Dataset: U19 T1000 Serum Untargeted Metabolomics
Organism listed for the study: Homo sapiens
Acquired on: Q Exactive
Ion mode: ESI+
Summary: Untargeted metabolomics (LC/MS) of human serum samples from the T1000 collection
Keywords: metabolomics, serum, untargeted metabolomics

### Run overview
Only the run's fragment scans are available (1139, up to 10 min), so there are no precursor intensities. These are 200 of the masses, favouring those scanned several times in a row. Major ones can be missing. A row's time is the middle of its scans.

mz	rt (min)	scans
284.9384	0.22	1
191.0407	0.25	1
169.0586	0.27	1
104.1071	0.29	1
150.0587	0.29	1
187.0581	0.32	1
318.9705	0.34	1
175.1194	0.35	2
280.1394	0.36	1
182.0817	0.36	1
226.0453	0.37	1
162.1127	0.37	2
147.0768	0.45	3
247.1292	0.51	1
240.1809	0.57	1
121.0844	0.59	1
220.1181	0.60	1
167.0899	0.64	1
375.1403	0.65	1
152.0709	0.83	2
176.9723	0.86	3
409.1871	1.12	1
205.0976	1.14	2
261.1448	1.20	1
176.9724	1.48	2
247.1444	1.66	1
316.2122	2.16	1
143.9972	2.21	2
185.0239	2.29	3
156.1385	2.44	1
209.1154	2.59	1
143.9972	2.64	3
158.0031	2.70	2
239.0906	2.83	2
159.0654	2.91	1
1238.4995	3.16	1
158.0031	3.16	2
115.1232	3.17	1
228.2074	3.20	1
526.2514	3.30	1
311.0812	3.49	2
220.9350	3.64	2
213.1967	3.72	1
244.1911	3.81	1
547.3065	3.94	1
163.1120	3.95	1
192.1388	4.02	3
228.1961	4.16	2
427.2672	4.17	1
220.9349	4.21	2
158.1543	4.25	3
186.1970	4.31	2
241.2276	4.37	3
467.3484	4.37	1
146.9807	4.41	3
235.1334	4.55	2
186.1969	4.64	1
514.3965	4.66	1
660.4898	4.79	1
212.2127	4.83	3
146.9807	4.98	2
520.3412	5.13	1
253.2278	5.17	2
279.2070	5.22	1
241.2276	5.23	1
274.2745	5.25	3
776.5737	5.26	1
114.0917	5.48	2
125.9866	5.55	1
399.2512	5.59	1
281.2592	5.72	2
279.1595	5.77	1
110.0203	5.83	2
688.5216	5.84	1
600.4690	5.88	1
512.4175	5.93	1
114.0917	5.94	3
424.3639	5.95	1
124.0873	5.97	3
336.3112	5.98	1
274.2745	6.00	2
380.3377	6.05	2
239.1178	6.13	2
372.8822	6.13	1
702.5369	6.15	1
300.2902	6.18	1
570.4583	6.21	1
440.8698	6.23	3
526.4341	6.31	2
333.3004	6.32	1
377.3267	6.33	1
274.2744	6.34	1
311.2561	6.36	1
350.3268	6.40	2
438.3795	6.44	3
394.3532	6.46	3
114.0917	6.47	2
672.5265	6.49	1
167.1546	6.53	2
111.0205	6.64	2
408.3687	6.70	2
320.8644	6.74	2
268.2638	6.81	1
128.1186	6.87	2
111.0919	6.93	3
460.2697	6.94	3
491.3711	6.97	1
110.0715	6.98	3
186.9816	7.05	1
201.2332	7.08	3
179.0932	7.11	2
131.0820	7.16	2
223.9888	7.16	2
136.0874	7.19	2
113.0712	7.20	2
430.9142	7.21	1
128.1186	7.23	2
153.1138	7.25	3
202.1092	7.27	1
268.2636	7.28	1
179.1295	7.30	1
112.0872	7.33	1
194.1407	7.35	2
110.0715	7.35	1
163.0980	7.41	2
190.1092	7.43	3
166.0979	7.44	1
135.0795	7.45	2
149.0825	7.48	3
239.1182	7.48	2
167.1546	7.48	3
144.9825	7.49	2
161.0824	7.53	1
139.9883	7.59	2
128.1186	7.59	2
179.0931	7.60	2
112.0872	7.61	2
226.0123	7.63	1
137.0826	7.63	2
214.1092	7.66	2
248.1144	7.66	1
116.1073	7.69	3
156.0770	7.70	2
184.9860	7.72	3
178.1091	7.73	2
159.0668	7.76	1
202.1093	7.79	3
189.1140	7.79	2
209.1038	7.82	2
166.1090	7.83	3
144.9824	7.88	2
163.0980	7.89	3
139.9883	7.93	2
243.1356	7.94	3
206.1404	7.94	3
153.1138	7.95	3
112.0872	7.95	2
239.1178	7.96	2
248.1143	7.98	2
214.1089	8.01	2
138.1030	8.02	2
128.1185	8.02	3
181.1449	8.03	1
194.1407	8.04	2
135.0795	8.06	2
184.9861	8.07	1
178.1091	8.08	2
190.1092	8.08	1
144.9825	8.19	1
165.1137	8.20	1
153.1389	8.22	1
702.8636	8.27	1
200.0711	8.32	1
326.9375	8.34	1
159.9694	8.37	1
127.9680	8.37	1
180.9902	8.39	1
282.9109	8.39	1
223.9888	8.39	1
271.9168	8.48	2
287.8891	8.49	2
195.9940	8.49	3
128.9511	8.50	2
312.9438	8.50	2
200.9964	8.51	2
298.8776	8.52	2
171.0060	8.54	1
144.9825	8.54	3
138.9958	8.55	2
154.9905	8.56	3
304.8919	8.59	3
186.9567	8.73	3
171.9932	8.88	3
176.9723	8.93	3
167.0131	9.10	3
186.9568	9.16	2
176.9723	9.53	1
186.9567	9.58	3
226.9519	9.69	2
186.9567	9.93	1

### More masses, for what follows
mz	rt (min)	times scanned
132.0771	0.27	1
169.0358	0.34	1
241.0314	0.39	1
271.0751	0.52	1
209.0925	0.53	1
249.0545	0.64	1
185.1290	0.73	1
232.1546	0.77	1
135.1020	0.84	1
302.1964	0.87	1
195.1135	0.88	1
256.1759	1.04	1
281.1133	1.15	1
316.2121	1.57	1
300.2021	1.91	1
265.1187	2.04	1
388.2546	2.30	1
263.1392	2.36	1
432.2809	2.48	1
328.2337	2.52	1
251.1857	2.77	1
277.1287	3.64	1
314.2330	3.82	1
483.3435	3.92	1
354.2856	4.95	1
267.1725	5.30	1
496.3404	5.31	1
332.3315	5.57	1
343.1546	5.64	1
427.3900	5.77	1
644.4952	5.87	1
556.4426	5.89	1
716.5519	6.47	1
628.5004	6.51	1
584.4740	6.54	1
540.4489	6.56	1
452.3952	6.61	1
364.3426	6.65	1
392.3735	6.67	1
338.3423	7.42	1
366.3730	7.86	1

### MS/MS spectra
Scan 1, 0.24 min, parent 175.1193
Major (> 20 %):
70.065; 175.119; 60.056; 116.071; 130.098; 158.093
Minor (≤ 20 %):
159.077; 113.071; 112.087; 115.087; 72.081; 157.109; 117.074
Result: Arginine, C6H14N4O2, [M+H]+, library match (level 2). SMILES N=C(N)NCCCC(N)C(=O)O. Class: Organic acids and derivatives / Carboxylic acids and derivatives.
Peaks:
- 70.065 C4H8N+ loss of C2H7N3O2
- 72.081 C4H10N+ loss of C2H5N3O2
- 112.087 C5H10N3+ loss of CH5NO2
- 113.071 C5H9N2O+ loss of CH6N2O
- 115.087 C5H11N2O+ loss of CH4N2O
- 116.071 C5H10NO2+ (piece *CCCC(N)C(=O)O)
- 130.098 C5H12N3O+ loss of CH3NO
- 157.109 C6H13N4O+ loss of H2O
- 158.093 C6H12N3O2+ loss of NH3
- 175.119 C6H15N4O2+ (precursor)

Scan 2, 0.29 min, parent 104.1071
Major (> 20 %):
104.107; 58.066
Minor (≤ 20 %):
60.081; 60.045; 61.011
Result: [M]+ of C5H14NO: Choline, C[N+](C)(C)CCO. Confidence 0.92. Likely class: Organonitrogen compounds.
Peaks:
- 58.066 C3H8N+ dimethyliminium
- 60.045 C2H6NO+ loss of C3H8
- 60.081 C3H10N+ protonated trimethylamine
- 104.107 C5H14NO+ (precursor)
Possible structures for C5H14NO [M]+ (probability):
- 92% Choline, C[N+](C)(C)CCO
- 8% something else

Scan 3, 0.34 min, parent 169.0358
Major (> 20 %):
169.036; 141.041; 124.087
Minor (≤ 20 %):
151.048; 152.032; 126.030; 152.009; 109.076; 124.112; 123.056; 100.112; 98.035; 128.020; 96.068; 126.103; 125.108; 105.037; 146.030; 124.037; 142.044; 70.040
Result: [M+H]+ of C5H4N4O3; best candidate, uncertain: Uric acid, O=c1[nH]c(=O)c2[nH]c(O)nc2[nH]1.

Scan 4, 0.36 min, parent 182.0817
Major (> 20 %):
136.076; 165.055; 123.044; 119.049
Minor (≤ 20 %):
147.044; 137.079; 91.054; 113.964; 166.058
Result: Level 2: Tyrosine | C9H11NO3 | [M+H]+ | NC(Cc1ccc(O)cc1)C(=O)O Stereochemistry is not determined.
Peaks:
- 91.054 C7H7+ loss of C2H5NO3
- 119.049 C8H7O+ loss of CH5NO2
- 123.044 C7H7O2+ loss of C2H5NO
- 136.076 C8H10NO+ loss of CH2O2
- 147.044 C9H7O2+ loss of H2O + NH3
- 165.055 C9H9O3+ loss of NH3

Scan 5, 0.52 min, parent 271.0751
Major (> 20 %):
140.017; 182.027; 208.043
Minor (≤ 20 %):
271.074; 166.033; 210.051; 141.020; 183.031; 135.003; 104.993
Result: [M+H]+ of C11H14N2O4S, probably 3-(Cystein-S-yl)paracetamol, CC(=O)Nc1ccc(O)c(SCC(N)C(=O)O)c1. Confidence 0.76.
Peaks:
- 140.017 C6H6NOS+ loss of C5H9NO3
- 166.033 C8H8NOS+ loss of C3H7NO3
- 182.027 C8H8NO2S+ (piece *Sc1cc(NC(C)=O)ccc1O)
- 208.043 C10H10NO2S+ loss of CH5NO2
- 271.074 C11H15N2O4S+ (precursor)
Possible structures for C11H14N2O4S [M+H]+ (probability):
- 76% 3-(Cystein-S-yl)paracetamol, CC(=O)Nc1ccc(O)c(SCC(N)C(=O)O)c1
- 24% something else

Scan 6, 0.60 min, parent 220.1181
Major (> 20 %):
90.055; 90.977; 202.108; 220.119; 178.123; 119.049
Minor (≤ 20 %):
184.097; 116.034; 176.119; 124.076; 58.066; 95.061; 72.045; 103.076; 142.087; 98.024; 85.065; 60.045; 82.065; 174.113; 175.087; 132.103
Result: [M+H]+ of C9H17NO5, probably pantothenic acid, CC(C)(CO)C(O)C(=O)NCCC(=O)O. Confidence 0.86.
Peaks:
- 58.066 C3H8N+ loss of C6H10O5
- 60.045 C2H6NO+ loss of C7H12O4
- 72.045 C3H6NO+ loss of C6H12O4
- 82.065 C5H8N+ loss of C4H10O5
- 85.065 C5H9O+ loss of C4H9NO4
- 90.055 C3H8NO2+ loss of C6H10O3
- 98.024 C4H4NO2+
- 103.076 C5H11O2+ (piece *C(O)C(C)(C)CO)
- 116.034 C4H6NO3+ (piece *C(=O)NCCC(=O)O)
- 119.049 C8H7O+
- 124.076 C7H10NO+
- 132.103 C6H14NO2+ loss of C3H4O3
- 142.087 C7H12NO2+ loss of C2H6O3
- 174.113 C8H16NO3+ loss of CH2O2
- 184.097 C9H14NO3+ loss of 2 H2O
- 202.108 C9H16NO4+ loss of H2O
- 220.119 C9H18NO5+ (precursor)
Possible structures for C9H17NO5 [M+H]+ (probability):
- 86% pantothenic acid, CC(C)(CO)C(O)C(=O)NCCC(=O)O
- 14% something else

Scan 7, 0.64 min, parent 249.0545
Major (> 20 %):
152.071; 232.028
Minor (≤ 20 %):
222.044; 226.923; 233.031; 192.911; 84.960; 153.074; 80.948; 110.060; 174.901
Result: [M+NH4]+ of C8H9NO5S; best candidate, uncertain: Paracetamol sulfate, CC(=O)Nc1ccc(OS(=O)(=O)O)cc1. This ion alone may not settle the call. Confidence 0.54.
Peaks:
- 110.060 C6H8NO+ loss of C2H5NO4S
- 152.071 C8H10NO2+ loss of H3NO3S
- 222.044 C7H12NO5S+ loss of HCN
- 232.028 C8H10NO5S+ loss of NH3

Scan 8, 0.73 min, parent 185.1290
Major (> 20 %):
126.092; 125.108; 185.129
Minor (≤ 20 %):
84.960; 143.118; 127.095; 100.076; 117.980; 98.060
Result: [M+H]+ of C9H16N2O2; best candidate, uncertain: N-[3-(2-oxopyrrolidin-1-yl)propyl]acetamide, CC(=O)NCCCN1CCCC1=O. Confidence 0.51.
Peaks:
- 98.060 C5H8NO+ loss of C4H9NO
- 100.076 C5H10NO+ loss of C4H7NO
- 125.108 C7H13N2+ loss of C2H4O2
- 126.092 C7H12NO+ loss of C2H5NO
- 143.118 C7H15N2O+ loss of C2H2O
- 185.129 C9H17N2O2+ (precursor)
Possible structures for C9H16N2O2 [M+H]+ (probability):
- 51% N-[3-(2-oxopyrrolidin-1-yl)propyl]acetamide, CC(=O)NCCCN1CCCC1=O
- 49% something else

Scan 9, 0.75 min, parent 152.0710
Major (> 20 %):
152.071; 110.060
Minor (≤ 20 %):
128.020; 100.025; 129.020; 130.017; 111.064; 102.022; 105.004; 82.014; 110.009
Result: [M+H]+ of C8H9NO2; probably Acetaminophen, CC(=O)Nc1ccc(O)cc1 or a near isomer. Confidence 0.89. Likely class: Phenols.
Peaks:
- 110.060 C6H8NO+ loss of C2H2O
- 152.071 C8H10NO2+ (precursor)
Possible structures for C8H9NO2 [M+H]+ (probability):
- 47% Acetaminophen, CC(=O)Nc1ccc(O)cc1
- 53% something else

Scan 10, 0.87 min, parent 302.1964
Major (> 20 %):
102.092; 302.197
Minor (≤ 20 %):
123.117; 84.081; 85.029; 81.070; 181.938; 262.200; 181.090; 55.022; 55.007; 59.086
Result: [M+H]+ of C15H27NO5; best candidate, uncertain: CC1(C)CC(OC(=O)CCC(=O)O)CC(C)(C)N1CCO. Confidence 0.63.
Peaks:
- 59.086 C4H11+
- 81.070 C6H9+
- 84.081 C5H10N+
- 85.029 C4H5O2+
- 102.092 C5H12NO+
- 123.117 C9H15+ loss of C6H13NO5
- 302.197 C15H28NO5+ (precursor)
Possible structures for C15H27NO5 [M+H]+ (probability):
- 63% CC1(C)CC(OC(=O)CCC(=O)O)CC(C)(C)N1CCO
- 5% CC1(C)CC(O)CC(C)(C)N1CCOC(=O)CCC(=O)O
- 4% CCON1C(C)(C)CC(OC(=O)CCC(=O)O)CC1(C)C
- 3% CC(O)N1C(C)(C)CC(OC(=O)CCC(=O)O)CC1(C)C
- 25% something else

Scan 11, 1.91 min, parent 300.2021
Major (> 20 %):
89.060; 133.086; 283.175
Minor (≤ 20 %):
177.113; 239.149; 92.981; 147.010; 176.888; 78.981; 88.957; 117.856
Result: [M+NH4]+ of C12H26O7: Hexaethylene glycol, OCCOCCOCCOCCOCCOCCO. Confidence 0.93. Likely class: Organooxygen compounds.
Peaks:
- 89.060 C4H9O2+ (piece *CCOCCO)
- 133.086 C6H13O3+ (piece *CCOCCOCCO)
- 239.149 C10H23O6+ (piece *OCCOCCOCCOCCOCCO)
- 283.175 C12H27O7+ loss of NH3
Possible structures for C12H26O7 [M+NH4]+ (probability):
- 93% Hexaethylene glycol, OCCOCCOCCOCCOCCOCCO
- 7% something else

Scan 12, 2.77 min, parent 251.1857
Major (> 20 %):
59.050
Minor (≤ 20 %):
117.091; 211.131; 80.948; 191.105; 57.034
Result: [M+H]+ of C12H26O5; best candidate, uncertain: Tetrapropylene glycol, CC(O)COC(C)COC(C)COC(C)CO. Confidence 0.51. Likely class: Organooxygen compounds.
Peaks:
- 57.034 C3H5O+
- 59.050 C3H7O+ loss of C9H20O4
- 117.091 C6H13O2+ loss of C6H14O3
Possible structures for C12H26O5 [M+H]+ (probability):
- 51% Tetrapropylene glycol, CC(O)COC(C)COC(C)COC(C)CO
- 5% CC(O)COC(C)COCC(C)OCC(C)O
- 5% 1-[2-[2-(2-hydroxypropoxy)propoxy]propoxy]propan-2-ol, CC(O)COCC(C)OCC(C)OCC(C)O
- 5% CC(O)COCC(C)OC(C)COCC(C)O
- 34% something else

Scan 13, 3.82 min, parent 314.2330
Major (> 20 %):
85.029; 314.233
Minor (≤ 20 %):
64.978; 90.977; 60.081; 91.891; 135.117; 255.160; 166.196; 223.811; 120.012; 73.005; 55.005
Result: acylcarnitine; CAR 10:1; C17H31NO4; [M+H]+.
Peaks:
- 60.081 C3H10N+
- 85.029 C4H5O2+
- 135.117 C10H15+ loss of C7H17NO4
- 255.160 C14H23O4+ loss of C3H9N
- 314.233 C17H32NO4+ (precursor)

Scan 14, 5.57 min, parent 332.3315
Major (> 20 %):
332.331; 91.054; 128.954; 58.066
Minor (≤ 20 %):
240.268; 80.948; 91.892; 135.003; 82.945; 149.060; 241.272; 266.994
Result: [M]+ of C23H42N: Benzyl-dimethyl-tetradecylammonium, CCCCCCCCCCCCCC[N+](C)(C)Cc1ccccc1, or an isomer much like it.

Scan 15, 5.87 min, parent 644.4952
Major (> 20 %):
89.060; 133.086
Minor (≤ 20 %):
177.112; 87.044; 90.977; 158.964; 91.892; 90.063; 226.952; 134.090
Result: Tentatively CCCCCCCCCCCCOCCOCCOCCOCCOCCOCCOCCOCCOCCOCCO or a related isomer (C32H66O11, [M+NH4]+). Confidence 0.66. Likely class: Organooxygen compounds.
Peaks:
- 87.044 C4H7O2+
- 89.060 C4H9O2+
- 133.086 C6H13O3+
- 177.112 C8H17O4+

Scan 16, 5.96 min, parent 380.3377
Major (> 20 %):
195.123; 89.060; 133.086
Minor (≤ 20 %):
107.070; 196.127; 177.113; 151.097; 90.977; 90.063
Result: Tentatively 3,6,9,12-Tetraoxatetracosan-1-ol, CCCCCCCCCCCCOCCOCCOCCOCCO or a related isomer (C20H42O5, [M+NH4]+). Confidence 0.69. Likely class: Organooxygen compounds.
Peaks:
- 107.070 C4H11O3+
- 151.097 C6H15O4+
- 195.123 C8H19O5+ loss of C12H27N

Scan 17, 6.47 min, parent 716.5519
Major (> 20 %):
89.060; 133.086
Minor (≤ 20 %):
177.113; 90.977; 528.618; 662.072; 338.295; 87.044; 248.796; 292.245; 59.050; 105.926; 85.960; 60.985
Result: Tentatively CCCCCCCCCCCCCCOCCOCCOCCOCCOCCOCCOCCOCCOCCOCCOCCO or a related isomer (C36H74O12, [M+NH4]+). Confidence 0.59. Likely class: Organooxygen compounds.
Peaks:
- 59.050 C3H7O+
- 87.044 C4H7O2+
- 89.060 C4H9O2+
- 133.086 C6H13O3+
- 177.113 C8H17O4+

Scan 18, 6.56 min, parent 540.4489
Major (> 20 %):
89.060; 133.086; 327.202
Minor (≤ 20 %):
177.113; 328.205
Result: Tentatively CCCCCCCCCCCCCCOCCOCCOCCOCCOCCOCCOCCO or a related isomer (C28H58O8, [M+NH4]+). Confidence 0.60. Likely class: Organooxygen compounds.
Peaks:
- 327.202 C14H31O8+

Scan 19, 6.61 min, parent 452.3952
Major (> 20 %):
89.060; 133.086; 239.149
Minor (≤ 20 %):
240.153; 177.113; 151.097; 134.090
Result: [M+NH4]+ of C24H50O6; probably CCCCCCCCCCCCCCOCCOCCOCCOCCOCCO or a near isomer. Confidence 0.75. Likely class: Organooxygen compounds.
Peaks:
- 151.097 C6H15O4+
- 239.149 C10H23O6+

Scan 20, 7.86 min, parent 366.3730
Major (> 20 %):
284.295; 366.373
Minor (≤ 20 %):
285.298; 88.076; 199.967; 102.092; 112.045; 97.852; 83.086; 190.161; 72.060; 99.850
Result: [M+H]+ of C24H47NO; probably N-cyclohexyloctadecanamide, CCCCCCCCCCCCCCCCCC(=O)NC1CCCCC1 or a near isomer. Confidence 0.77. Likely class: Fatty Acyls.
Peaks:
- 83.086 C6H11+
- 88.076 C4H10NO+
- 102.092 C5H12NO+
- 284.295 C18H38NO+ loss of C6H10
- 366.373 C24H48NO+ (precursor)

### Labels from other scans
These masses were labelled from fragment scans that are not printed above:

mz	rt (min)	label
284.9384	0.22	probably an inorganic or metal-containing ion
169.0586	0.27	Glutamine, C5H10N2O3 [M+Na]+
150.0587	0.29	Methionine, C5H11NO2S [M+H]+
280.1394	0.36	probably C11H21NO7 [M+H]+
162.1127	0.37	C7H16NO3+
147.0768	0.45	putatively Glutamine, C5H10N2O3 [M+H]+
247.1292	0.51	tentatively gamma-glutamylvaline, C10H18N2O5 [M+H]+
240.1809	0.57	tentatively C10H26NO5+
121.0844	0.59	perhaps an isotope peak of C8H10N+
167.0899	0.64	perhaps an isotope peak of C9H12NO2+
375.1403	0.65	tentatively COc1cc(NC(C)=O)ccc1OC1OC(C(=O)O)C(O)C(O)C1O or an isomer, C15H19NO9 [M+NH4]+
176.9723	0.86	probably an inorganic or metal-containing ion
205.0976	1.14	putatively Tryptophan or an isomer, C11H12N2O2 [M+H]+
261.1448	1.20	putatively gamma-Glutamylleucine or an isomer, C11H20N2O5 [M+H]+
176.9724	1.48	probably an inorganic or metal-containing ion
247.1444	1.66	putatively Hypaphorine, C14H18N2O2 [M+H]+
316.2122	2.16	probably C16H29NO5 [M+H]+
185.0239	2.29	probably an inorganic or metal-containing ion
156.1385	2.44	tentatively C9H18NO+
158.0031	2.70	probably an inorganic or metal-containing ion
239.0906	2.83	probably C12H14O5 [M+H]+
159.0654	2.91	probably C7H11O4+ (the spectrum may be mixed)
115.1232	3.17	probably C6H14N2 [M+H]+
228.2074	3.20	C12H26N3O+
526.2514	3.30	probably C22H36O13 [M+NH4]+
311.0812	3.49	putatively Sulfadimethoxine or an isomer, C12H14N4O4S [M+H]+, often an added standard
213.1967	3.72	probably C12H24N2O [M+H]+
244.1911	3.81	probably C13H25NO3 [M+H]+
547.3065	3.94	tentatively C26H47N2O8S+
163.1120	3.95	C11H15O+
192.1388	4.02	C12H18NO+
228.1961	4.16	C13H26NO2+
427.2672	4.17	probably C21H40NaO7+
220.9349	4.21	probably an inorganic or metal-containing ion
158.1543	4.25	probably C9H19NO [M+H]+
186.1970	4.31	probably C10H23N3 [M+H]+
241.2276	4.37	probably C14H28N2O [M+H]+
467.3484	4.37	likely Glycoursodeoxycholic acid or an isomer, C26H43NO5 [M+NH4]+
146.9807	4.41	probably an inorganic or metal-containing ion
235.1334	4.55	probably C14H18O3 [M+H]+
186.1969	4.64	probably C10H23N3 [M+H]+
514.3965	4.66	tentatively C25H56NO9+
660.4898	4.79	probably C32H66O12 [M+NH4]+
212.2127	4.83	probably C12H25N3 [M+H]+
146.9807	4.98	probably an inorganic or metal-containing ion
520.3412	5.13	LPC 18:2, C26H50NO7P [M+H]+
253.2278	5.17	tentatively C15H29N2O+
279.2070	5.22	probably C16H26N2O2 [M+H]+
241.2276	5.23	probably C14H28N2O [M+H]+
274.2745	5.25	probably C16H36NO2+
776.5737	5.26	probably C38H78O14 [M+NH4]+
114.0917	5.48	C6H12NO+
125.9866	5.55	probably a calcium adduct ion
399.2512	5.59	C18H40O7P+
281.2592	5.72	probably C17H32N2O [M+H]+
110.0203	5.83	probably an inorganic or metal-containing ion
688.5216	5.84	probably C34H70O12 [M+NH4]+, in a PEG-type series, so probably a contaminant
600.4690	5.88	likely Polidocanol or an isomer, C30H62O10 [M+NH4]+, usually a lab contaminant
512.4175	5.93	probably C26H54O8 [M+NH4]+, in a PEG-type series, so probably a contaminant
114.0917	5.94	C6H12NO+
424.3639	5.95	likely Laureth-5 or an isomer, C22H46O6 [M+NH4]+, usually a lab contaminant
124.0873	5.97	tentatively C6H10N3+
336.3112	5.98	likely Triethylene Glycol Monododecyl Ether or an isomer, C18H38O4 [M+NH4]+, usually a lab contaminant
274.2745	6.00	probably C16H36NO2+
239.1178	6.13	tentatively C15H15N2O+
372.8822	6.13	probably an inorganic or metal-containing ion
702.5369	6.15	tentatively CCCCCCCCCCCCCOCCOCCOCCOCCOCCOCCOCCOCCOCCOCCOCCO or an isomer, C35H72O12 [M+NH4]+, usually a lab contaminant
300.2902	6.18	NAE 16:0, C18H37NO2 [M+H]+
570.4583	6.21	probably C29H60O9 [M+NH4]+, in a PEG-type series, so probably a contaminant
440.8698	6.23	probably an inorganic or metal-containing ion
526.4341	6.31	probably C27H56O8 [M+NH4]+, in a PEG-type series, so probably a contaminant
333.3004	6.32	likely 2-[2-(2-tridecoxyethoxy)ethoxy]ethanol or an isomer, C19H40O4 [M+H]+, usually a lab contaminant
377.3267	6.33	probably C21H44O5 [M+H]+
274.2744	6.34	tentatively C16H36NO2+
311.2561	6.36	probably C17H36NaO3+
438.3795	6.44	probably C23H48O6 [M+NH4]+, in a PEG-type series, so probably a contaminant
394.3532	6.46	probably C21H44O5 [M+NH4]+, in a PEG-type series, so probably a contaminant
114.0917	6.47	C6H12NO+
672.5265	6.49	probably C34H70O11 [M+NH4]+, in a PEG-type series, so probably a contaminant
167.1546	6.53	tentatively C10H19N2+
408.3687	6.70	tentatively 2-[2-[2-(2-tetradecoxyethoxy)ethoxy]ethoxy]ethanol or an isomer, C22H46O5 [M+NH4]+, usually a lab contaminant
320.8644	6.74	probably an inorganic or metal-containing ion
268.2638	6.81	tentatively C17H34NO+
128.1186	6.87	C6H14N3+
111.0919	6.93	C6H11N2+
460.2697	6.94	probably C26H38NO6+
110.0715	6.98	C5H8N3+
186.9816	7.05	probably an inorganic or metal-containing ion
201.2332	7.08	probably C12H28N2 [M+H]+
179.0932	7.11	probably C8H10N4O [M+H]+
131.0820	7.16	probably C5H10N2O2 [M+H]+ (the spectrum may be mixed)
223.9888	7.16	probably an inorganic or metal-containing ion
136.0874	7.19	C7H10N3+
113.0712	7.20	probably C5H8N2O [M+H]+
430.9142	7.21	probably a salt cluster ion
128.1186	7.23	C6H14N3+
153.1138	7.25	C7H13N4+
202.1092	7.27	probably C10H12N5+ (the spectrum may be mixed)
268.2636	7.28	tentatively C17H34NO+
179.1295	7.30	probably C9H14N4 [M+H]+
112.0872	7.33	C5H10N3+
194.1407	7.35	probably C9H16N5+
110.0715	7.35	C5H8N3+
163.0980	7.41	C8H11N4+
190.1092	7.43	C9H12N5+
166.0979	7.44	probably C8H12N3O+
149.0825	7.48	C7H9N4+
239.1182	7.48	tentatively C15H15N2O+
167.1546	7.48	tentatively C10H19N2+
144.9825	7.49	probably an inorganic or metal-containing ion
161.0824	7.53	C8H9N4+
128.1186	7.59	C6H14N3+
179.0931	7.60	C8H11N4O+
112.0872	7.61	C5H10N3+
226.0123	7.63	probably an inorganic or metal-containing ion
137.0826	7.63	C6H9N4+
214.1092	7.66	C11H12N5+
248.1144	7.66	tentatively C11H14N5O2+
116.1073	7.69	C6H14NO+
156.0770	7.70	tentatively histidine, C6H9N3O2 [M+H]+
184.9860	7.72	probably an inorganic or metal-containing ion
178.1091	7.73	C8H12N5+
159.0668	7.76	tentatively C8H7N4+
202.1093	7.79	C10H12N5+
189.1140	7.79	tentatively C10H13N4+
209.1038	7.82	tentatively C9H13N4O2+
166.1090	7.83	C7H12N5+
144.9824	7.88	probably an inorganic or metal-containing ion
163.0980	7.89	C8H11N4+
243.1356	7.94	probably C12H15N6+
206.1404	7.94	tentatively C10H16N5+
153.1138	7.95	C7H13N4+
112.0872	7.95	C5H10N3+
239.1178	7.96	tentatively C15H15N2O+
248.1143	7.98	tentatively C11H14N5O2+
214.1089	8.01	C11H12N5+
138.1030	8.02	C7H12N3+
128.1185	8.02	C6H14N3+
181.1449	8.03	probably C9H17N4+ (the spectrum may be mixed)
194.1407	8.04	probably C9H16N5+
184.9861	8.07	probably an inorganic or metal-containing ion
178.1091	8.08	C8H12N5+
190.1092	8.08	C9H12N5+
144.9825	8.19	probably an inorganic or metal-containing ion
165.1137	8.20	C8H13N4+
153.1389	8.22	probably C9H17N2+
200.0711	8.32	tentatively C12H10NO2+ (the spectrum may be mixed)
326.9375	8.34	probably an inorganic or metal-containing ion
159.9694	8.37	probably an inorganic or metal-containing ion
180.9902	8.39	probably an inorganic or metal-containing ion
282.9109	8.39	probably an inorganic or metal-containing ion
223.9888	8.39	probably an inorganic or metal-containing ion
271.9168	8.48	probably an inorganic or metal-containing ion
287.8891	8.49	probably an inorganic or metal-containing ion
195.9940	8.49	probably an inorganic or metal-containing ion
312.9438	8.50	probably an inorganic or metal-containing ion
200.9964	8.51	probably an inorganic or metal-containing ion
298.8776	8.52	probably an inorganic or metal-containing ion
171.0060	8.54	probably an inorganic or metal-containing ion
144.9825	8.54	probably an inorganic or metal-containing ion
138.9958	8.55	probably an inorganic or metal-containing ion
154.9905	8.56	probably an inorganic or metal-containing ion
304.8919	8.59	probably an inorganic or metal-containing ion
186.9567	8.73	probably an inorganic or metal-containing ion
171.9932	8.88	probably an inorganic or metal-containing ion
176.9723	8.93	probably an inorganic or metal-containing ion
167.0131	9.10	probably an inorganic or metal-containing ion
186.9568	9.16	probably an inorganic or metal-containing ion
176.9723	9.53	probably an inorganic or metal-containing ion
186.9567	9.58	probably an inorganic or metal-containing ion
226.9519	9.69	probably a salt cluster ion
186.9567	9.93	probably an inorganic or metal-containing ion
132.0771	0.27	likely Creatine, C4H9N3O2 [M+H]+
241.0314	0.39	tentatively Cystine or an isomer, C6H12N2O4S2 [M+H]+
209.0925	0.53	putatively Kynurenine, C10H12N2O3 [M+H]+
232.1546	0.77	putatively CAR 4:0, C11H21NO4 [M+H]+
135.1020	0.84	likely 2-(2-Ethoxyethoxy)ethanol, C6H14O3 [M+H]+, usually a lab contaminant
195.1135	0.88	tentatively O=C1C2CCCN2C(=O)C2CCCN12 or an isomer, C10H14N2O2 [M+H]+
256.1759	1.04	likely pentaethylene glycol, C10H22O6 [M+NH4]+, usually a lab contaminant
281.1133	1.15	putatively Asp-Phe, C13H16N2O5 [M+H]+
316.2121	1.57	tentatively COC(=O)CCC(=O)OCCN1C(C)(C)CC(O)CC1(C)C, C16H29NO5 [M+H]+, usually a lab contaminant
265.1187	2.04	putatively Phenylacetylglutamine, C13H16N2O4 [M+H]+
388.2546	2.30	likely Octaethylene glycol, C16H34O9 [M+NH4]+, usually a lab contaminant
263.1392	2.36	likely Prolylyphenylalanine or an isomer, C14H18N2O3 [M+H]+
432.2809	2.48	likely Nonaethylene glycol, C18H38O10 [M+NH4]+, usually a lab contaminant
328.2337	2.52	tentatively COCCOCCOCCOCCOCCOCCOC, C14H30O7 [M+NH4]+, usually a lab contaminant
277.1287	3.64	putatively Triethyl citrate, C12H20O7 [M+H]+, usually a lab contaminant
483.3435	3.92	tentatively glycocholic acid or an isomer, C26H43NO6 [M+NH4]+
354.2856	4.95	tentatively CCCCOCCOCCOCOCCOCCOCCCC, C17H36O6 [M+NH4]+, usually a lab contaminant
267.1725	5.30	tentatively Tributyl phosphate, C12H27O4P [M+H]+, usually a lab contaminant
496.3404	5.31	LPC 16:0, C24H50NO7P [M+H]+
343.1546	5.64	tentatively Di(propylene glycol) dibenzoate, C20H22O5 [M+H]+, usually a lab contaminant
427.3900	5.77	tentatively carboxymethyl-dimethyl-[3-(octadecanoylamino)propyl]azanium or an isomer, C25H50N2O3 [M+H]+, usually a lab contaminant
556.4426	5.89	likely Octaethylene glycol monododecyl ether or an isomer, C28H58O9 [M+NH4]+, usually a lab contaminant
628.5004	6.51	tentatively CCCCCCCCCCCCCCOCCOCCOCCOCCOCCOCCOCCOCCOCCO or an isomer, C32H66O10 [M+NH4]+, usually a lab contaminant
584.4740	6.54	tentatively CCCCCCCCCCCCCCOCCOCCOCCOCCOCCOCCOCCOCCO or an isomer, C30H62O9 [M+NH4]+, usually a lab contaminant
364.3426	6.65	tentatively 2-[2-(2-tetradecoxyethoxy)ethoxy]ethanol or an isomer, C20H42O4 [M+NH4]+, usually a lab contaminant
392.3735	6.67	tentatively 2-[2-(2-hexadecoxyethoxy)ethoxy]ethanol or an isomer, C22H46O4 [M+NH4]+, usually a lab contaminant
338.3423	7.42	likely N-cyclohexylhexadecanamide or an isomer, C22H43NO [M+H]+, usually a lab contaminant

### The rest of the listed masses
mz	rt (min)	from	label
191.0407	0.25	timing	probably [M+2Na-H]+ of the molecule that gives 169.0586 (Glutamine)
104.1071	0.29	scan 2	Choline, C5H14NO [M]+
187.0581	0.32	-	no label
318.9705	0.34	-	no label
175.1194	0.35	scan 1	putatively Arginine, C6H14N4O2 [M+H]+
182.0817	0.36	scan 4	putatively Tyrosine, C9H11NO3 [M+H]+
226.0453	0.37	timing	probably [M+2Na-H]+ of the molecule that gives 182.0817 (putatively Tyrosine)
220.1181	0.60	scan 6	likely pantothenic acid, C9H17NO5 [M+H]+
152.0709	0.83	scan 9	likely Acetaminophen or an isomer, C8H9NO2 [M+H]+
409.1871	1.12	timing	probably [2M+H]+ of the molecule that gives 205.0976 (putatively Tryptophan or an isomer)
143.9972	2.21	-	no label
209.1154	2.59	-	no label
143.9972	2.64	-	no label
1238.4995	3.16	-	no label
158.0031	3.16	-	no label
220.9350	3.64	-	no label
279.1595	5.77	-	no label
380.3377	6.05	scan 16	tentatively 3,6,9,12-Tetraoxatetracosan-1-ol or an isomer, C20H42O5 [M+NH4]+, usually a lab contaminant
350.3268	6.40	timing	probably [M+NH4]+ of the molecule that gives 333.3004 (likely 2-[2-(2-tridecoxyethoxy)ethoxy]ethanol or an isomer), usually a lab contaminant
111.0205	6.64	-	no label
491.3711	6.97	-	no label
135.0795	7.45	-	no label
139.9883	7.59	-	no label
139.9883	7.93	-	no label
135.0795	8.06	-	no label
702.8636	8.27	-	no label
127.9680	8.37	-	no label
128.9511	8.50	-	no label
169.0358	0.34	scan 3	tentatively Uric acid, C5H4N4O3 [M+H]+
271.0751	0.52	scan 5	likely 3-(Cystein-S-yl)paracetamol, C11H14N2O4S [M+H]+
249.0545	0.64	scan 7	tentatively Paracetamol sulfate, C8H9NO5S [M+NH4]+
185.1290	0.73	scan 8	tentatively N-[3-(2-oxopyrrolidin-1-yl)propyl]acetamide, C9H16N2O2 [M+H]+
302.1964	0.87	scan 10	tentatively CC1(C)CC(OC(=O)CCC(=O)O)CC(C)(C)N1CCO, C15H27NO5 [M+H]+, usually a lab contaminant
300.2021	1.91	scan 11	Hexaethylene glycol, C12H26O7 [M+NH4]+, usually a lab contaminant
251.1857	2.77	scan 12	tentatively Tetrapropylene glycol, C12H26O5 [M+H]+, usually a lab contaminant
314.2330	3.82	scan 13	CAR 10:1, C17H31NO4 [M+H]+
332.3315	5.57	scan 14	likely Benzyl-dimethyl-tetradecylammonium or an isomer, C23H42N [M]+, usually a lab contaminant
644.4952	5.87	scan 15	tentatively CCCCCCCCCCCCOCCOCCOCCOCCOCCOCCOCCOCCOCCOCCO or an isomer, C32H66O11 [M+NH4]+, usually a lab contaminant
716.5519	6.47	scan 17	tentatively CCCCCCCCCCCCCCOCCOCCOCCOCCOCCOCCOCCOCCOCCOCCOCCO or an isomer, C36H74O12 [M+NH4]+, usually a lab contaminant
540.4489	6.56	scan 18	tentatively CCCCCCCCCCCCCCOCCOCCOCCOCCOCCOCCOCCO or an isomer, C28H58O8 [M+NH4]+, usually a lab contaminant
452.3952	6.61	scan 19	likely CCCCCCCCCCCCCCOCCOCCOCCOCCOCCO or an isomer, C24H50O6 [M+NH4]+, usually a lab contaminant
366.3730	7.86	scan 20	likely N-cyclohexyloctadecanamide or an isomer, C24H47NO [M+H]+, usually a lab contaminant

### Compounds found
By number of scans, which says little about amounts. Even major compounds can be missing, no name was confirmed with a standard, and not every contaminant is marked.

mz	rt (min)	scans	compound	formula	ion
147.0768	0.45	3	putatively Glutamine	C5H10N2O3	[M+H]+
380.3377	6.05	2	tentatively 3,6,9,12-Tetraoxatetracosan-1-ol or an isomer, usually a lab contaminant	C20H42O5	[M+NH4]+
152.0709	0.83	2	likely Acetaminophen or an isomer	C8H9NO2	[M+H]+
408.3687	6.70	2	tentatively 2-[2-[2-(2-tetradecoxyethoxy)ethoxy]ethoxy]ethanol or an isomer, usually a lab contaminant	C22H46O5	[M+NH4]+
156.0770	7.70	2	tentatively histidine	C6H9N3O2	[M+H]+
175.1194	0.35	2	putatively Arginine	C6H14N4O2	[M+H]+
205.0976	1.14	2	putatively Tryptophan or an isomer	C11H12N2O2	[M+H]+
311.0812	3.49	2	putatively Sulfadimethoxine or an isomer, often an added standard	C12H14N4O4S	[M+H]+
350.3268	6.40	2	likely 2-[2-(2-tridecoxyethoxy)ethoxy]ethanol or an isomer, usually a lab contaminant	C19H40O4	probably [M+NH4]+
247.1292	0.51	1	tentatively gamma-glutamylvaline	C10H18N2O5	[M+H]+
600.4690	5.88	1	likely Polidocanol or an isomer, usually a lab contaminant	C30H62O10	[M+NH4]+
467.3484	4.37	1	likely Glycoursodeoxycholic acid or an isomer	C26H43NO5	[M+NH4]+
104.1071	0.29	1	Choline	C5H14NO	[M]+
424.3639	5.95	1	likely Laureth-5 or an isomer, usually a lab contaminant	C22H46O6	[M+NH4]+
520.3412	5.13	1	LPC 18:2	C26H50NO7P	[M+H]+
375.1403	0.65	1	tentatively COc1cc(NC(C)=O)ccc1OC1OC(C(=O)O)C(O)C(O)C1O or an isomer	C15H19NO9	[M+NH4]+
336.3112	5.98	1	likely Triethylene Glycol Monododecyl Ether or an isomer, usually a lab contaminant	C18H38O4	[M+NH4]+
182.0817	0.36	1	putatively Tyrosine	C9H11NO3	[M+H]+
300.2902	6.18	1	NAE 16:0	C18H37NO2	[M+H]+
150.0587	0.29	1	Methionine	C5H11NO2S	[M+H]+
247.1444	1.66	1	putatively Hypaphorine	C14H18N2O2	[M+H]+
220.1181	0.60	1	likely pantothenic acid	C9H17NO5	[M+H]+
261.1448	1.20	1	putatively gamma-Glutamylleucine or an isomer	C11H20N2O5	[M+H]+
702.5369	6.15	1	tentatively CCCCCCCCCCCCCOCCOCCOCCOCCOCCOCCOCCOCCOCCOCCOCCO or an isomer, usually a lab contaminant	C35H72O12	[M+NH4]+
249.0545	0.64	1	tentatively Paracetamol sulfate	C8H9NO5S	[M+NH4]+
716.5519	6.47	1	tentatively CCCCCCCCCCCCCCOCCOCCOCCOCCOCCOCCOCCOCCOCCOCCOCCO or an isomer, usually a lab contaminant	C36H74O12	[M+NH4]+
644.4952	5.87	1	tentatively CCCCCCCCCCCCOCCOCCOCCOCCOCCOCCOCCOCCOCCOCCO or an isomer, usually a lab contaminant	C32H66O11	[M+NH4]+
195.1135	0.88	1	tentatively O=C1C2CCCN2C(=O)C2CCCN12 or an isomer	C10H14N2O2	[M+H]+
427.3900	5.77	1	tentatively carboxymethyl-dimethyl-[3-(octadecanoylamino)propyl]azanium or an isomer, usually a lab contaminant	C25H50N2O3	[M+H]+
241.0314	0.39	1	tentatively Cystine or an isomer	C6H12N2O4S2	[M+H]+
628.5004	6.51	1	tentatively CCCCCCCCCCCCCCOCCOCCOCCOCCOCCOCCOCCOCCOCCO or an isomer, usually a lab contaminant	C32H66O10	[M+NH4]+
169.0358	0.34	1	tentatively Uric acid	C5H4N4O3	[M+H]+
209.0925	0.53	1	putatively Kynurenine	C10H12N2O3	[M+H]+
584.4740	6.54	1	tentatively CCCCCCCCCCCCCCOCCOCCOCCOCCOCCOCCOCCOCCO or an isomer, usually a lab contaminant	C30H62O9	[M+NH4]+
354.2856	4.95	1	tentatively CCCCOCCOCCOCOCCOCCOCCCC, usually a lab contaminant	C17H36O6	[M+NH4]+
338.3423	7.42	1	likely N-cyclohexylhexadecanamide or an isomer, usually a lab contaminant	C22H43NO	[M+H]+
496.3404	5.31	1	LPC 16:0	C24H50NO7P	[M+H]+
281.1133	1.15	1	putatively Asp-Phe	C13H16N2O5	[M+H]+
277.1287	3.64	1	putatively Triethyl citrate, usually a lab contaminant	C12H20O7	[M+H]+
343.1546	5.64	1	tentatively Di(propylene glycol) dibenzoate, usually a lab contaminant	C20H22O5	[M+H]+
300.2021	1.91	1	Hexaethylene glycol, usually a lab contaminant	C12H26O7	[M+NH4]+
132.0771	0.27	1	likely Creatine	C4H9N3O2	[M+H]+
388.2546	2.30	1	likely Octaethylene glycol, usually a lab contaminant	C16H34O9	[M+NH4]+
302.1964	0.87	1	tentatively CC1(C)CC(OC(=O)CCC(=O)O)CC(C)(C)N1CCO, usually a lab contaminant	C15H27NO5	[M+H]+
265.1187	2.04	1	putatively Phenylacetylglutamine	C13H16N2O4	[M+H]+
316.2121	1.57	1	tentatively COC(=O)CCC(=O)OCCN1C(C)(C)CC(O)CC1(C)C, usually a lab contaminant	C16H29NO5	[M+H]+
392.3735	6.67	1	tentatively 2-[2-(2-hexadecoxyethoxy)ethoxy]ethanol or an isomer, usually a lab contaminant	C22H46O4	[M+NH4]+
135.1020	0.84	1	likely 2-(2-Ethoxyethoxy)ethanol, usually a lab contaminant	C6H14O3	[M+H]+
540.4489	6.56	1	tentatively CCCCCCCCCCCCCCOCCOCCOCCOCCOCCOCCOCCO or an isomer, usually a lab contaminant	C28H58O8	[M+NH4]+
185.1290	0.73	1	tentatively N-[3-(2-oxopyrrolidin-1-yl)propyl]acetamide	C9H16N2O2	[M+H]+
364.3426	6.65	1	tentatively 2-[2-(2-tetradecoxyethoxy)ethoxy]ethanol or an isomer, usually a lab contaminant	C20H42O4	[M+NH4]+
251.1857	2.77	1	tentatively Tetrapropylene glycol, usually a lab contaminant	C12H26O5	[M+H]+
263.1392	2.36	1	likely Prolylyphenylalanine or an isomer	C14H18N2O3	[M+H]+
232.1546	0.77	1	putatively CAR 4:0	C11H21NO4	[M+H]+
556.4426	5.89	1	likely Octaethylene glycol monododecyl ether or an isomer, usually a lab contaminant	C28H58O9	[M+NH4]+
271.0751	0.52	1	likely 3-(Cystein-S-yl)paracetamol	C11H14N2O4S	[M+H]+
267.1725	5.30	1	tentatively Tributyl phosphate, usually a lab contaminant	C12H27O4P	[M+H]+
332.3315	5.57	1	likely Benzyl-dimethyl-tetradecylammonium or an isomer, usually a lab contaminant	C23H42N	[M]+
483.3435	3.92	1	tentatively glycocholic acid or an isomer	C26H43NO6	[M+NH4]+
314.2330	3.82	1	CAR 10:1	C17H31NO4	[M+H]+
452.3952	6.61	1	likely CCCCCCCCCCCCCCOCCOCCOCCOCCOCCO or an isomer, usually a lab contaminant	C24H50O6	[M+NH4]+
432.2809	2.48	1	likely Nonaethylene glycol, usually a lab contaminant	C18H38O10	[M+NH4]+
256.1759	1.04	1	likely pentaethylene glycol, usually a lab contaminant	C10H22O6	[M+NH4]+
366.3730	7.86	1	likely N-cyclohexyloctadecanamide or an isomer, usually a lab contaminant	C24H47NO	[M+H]+
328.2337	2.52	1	tentatively COCCOCCOCCOCCOCCOCCOC, usually a lab contaminant	C14H30O7	[M+NH4]+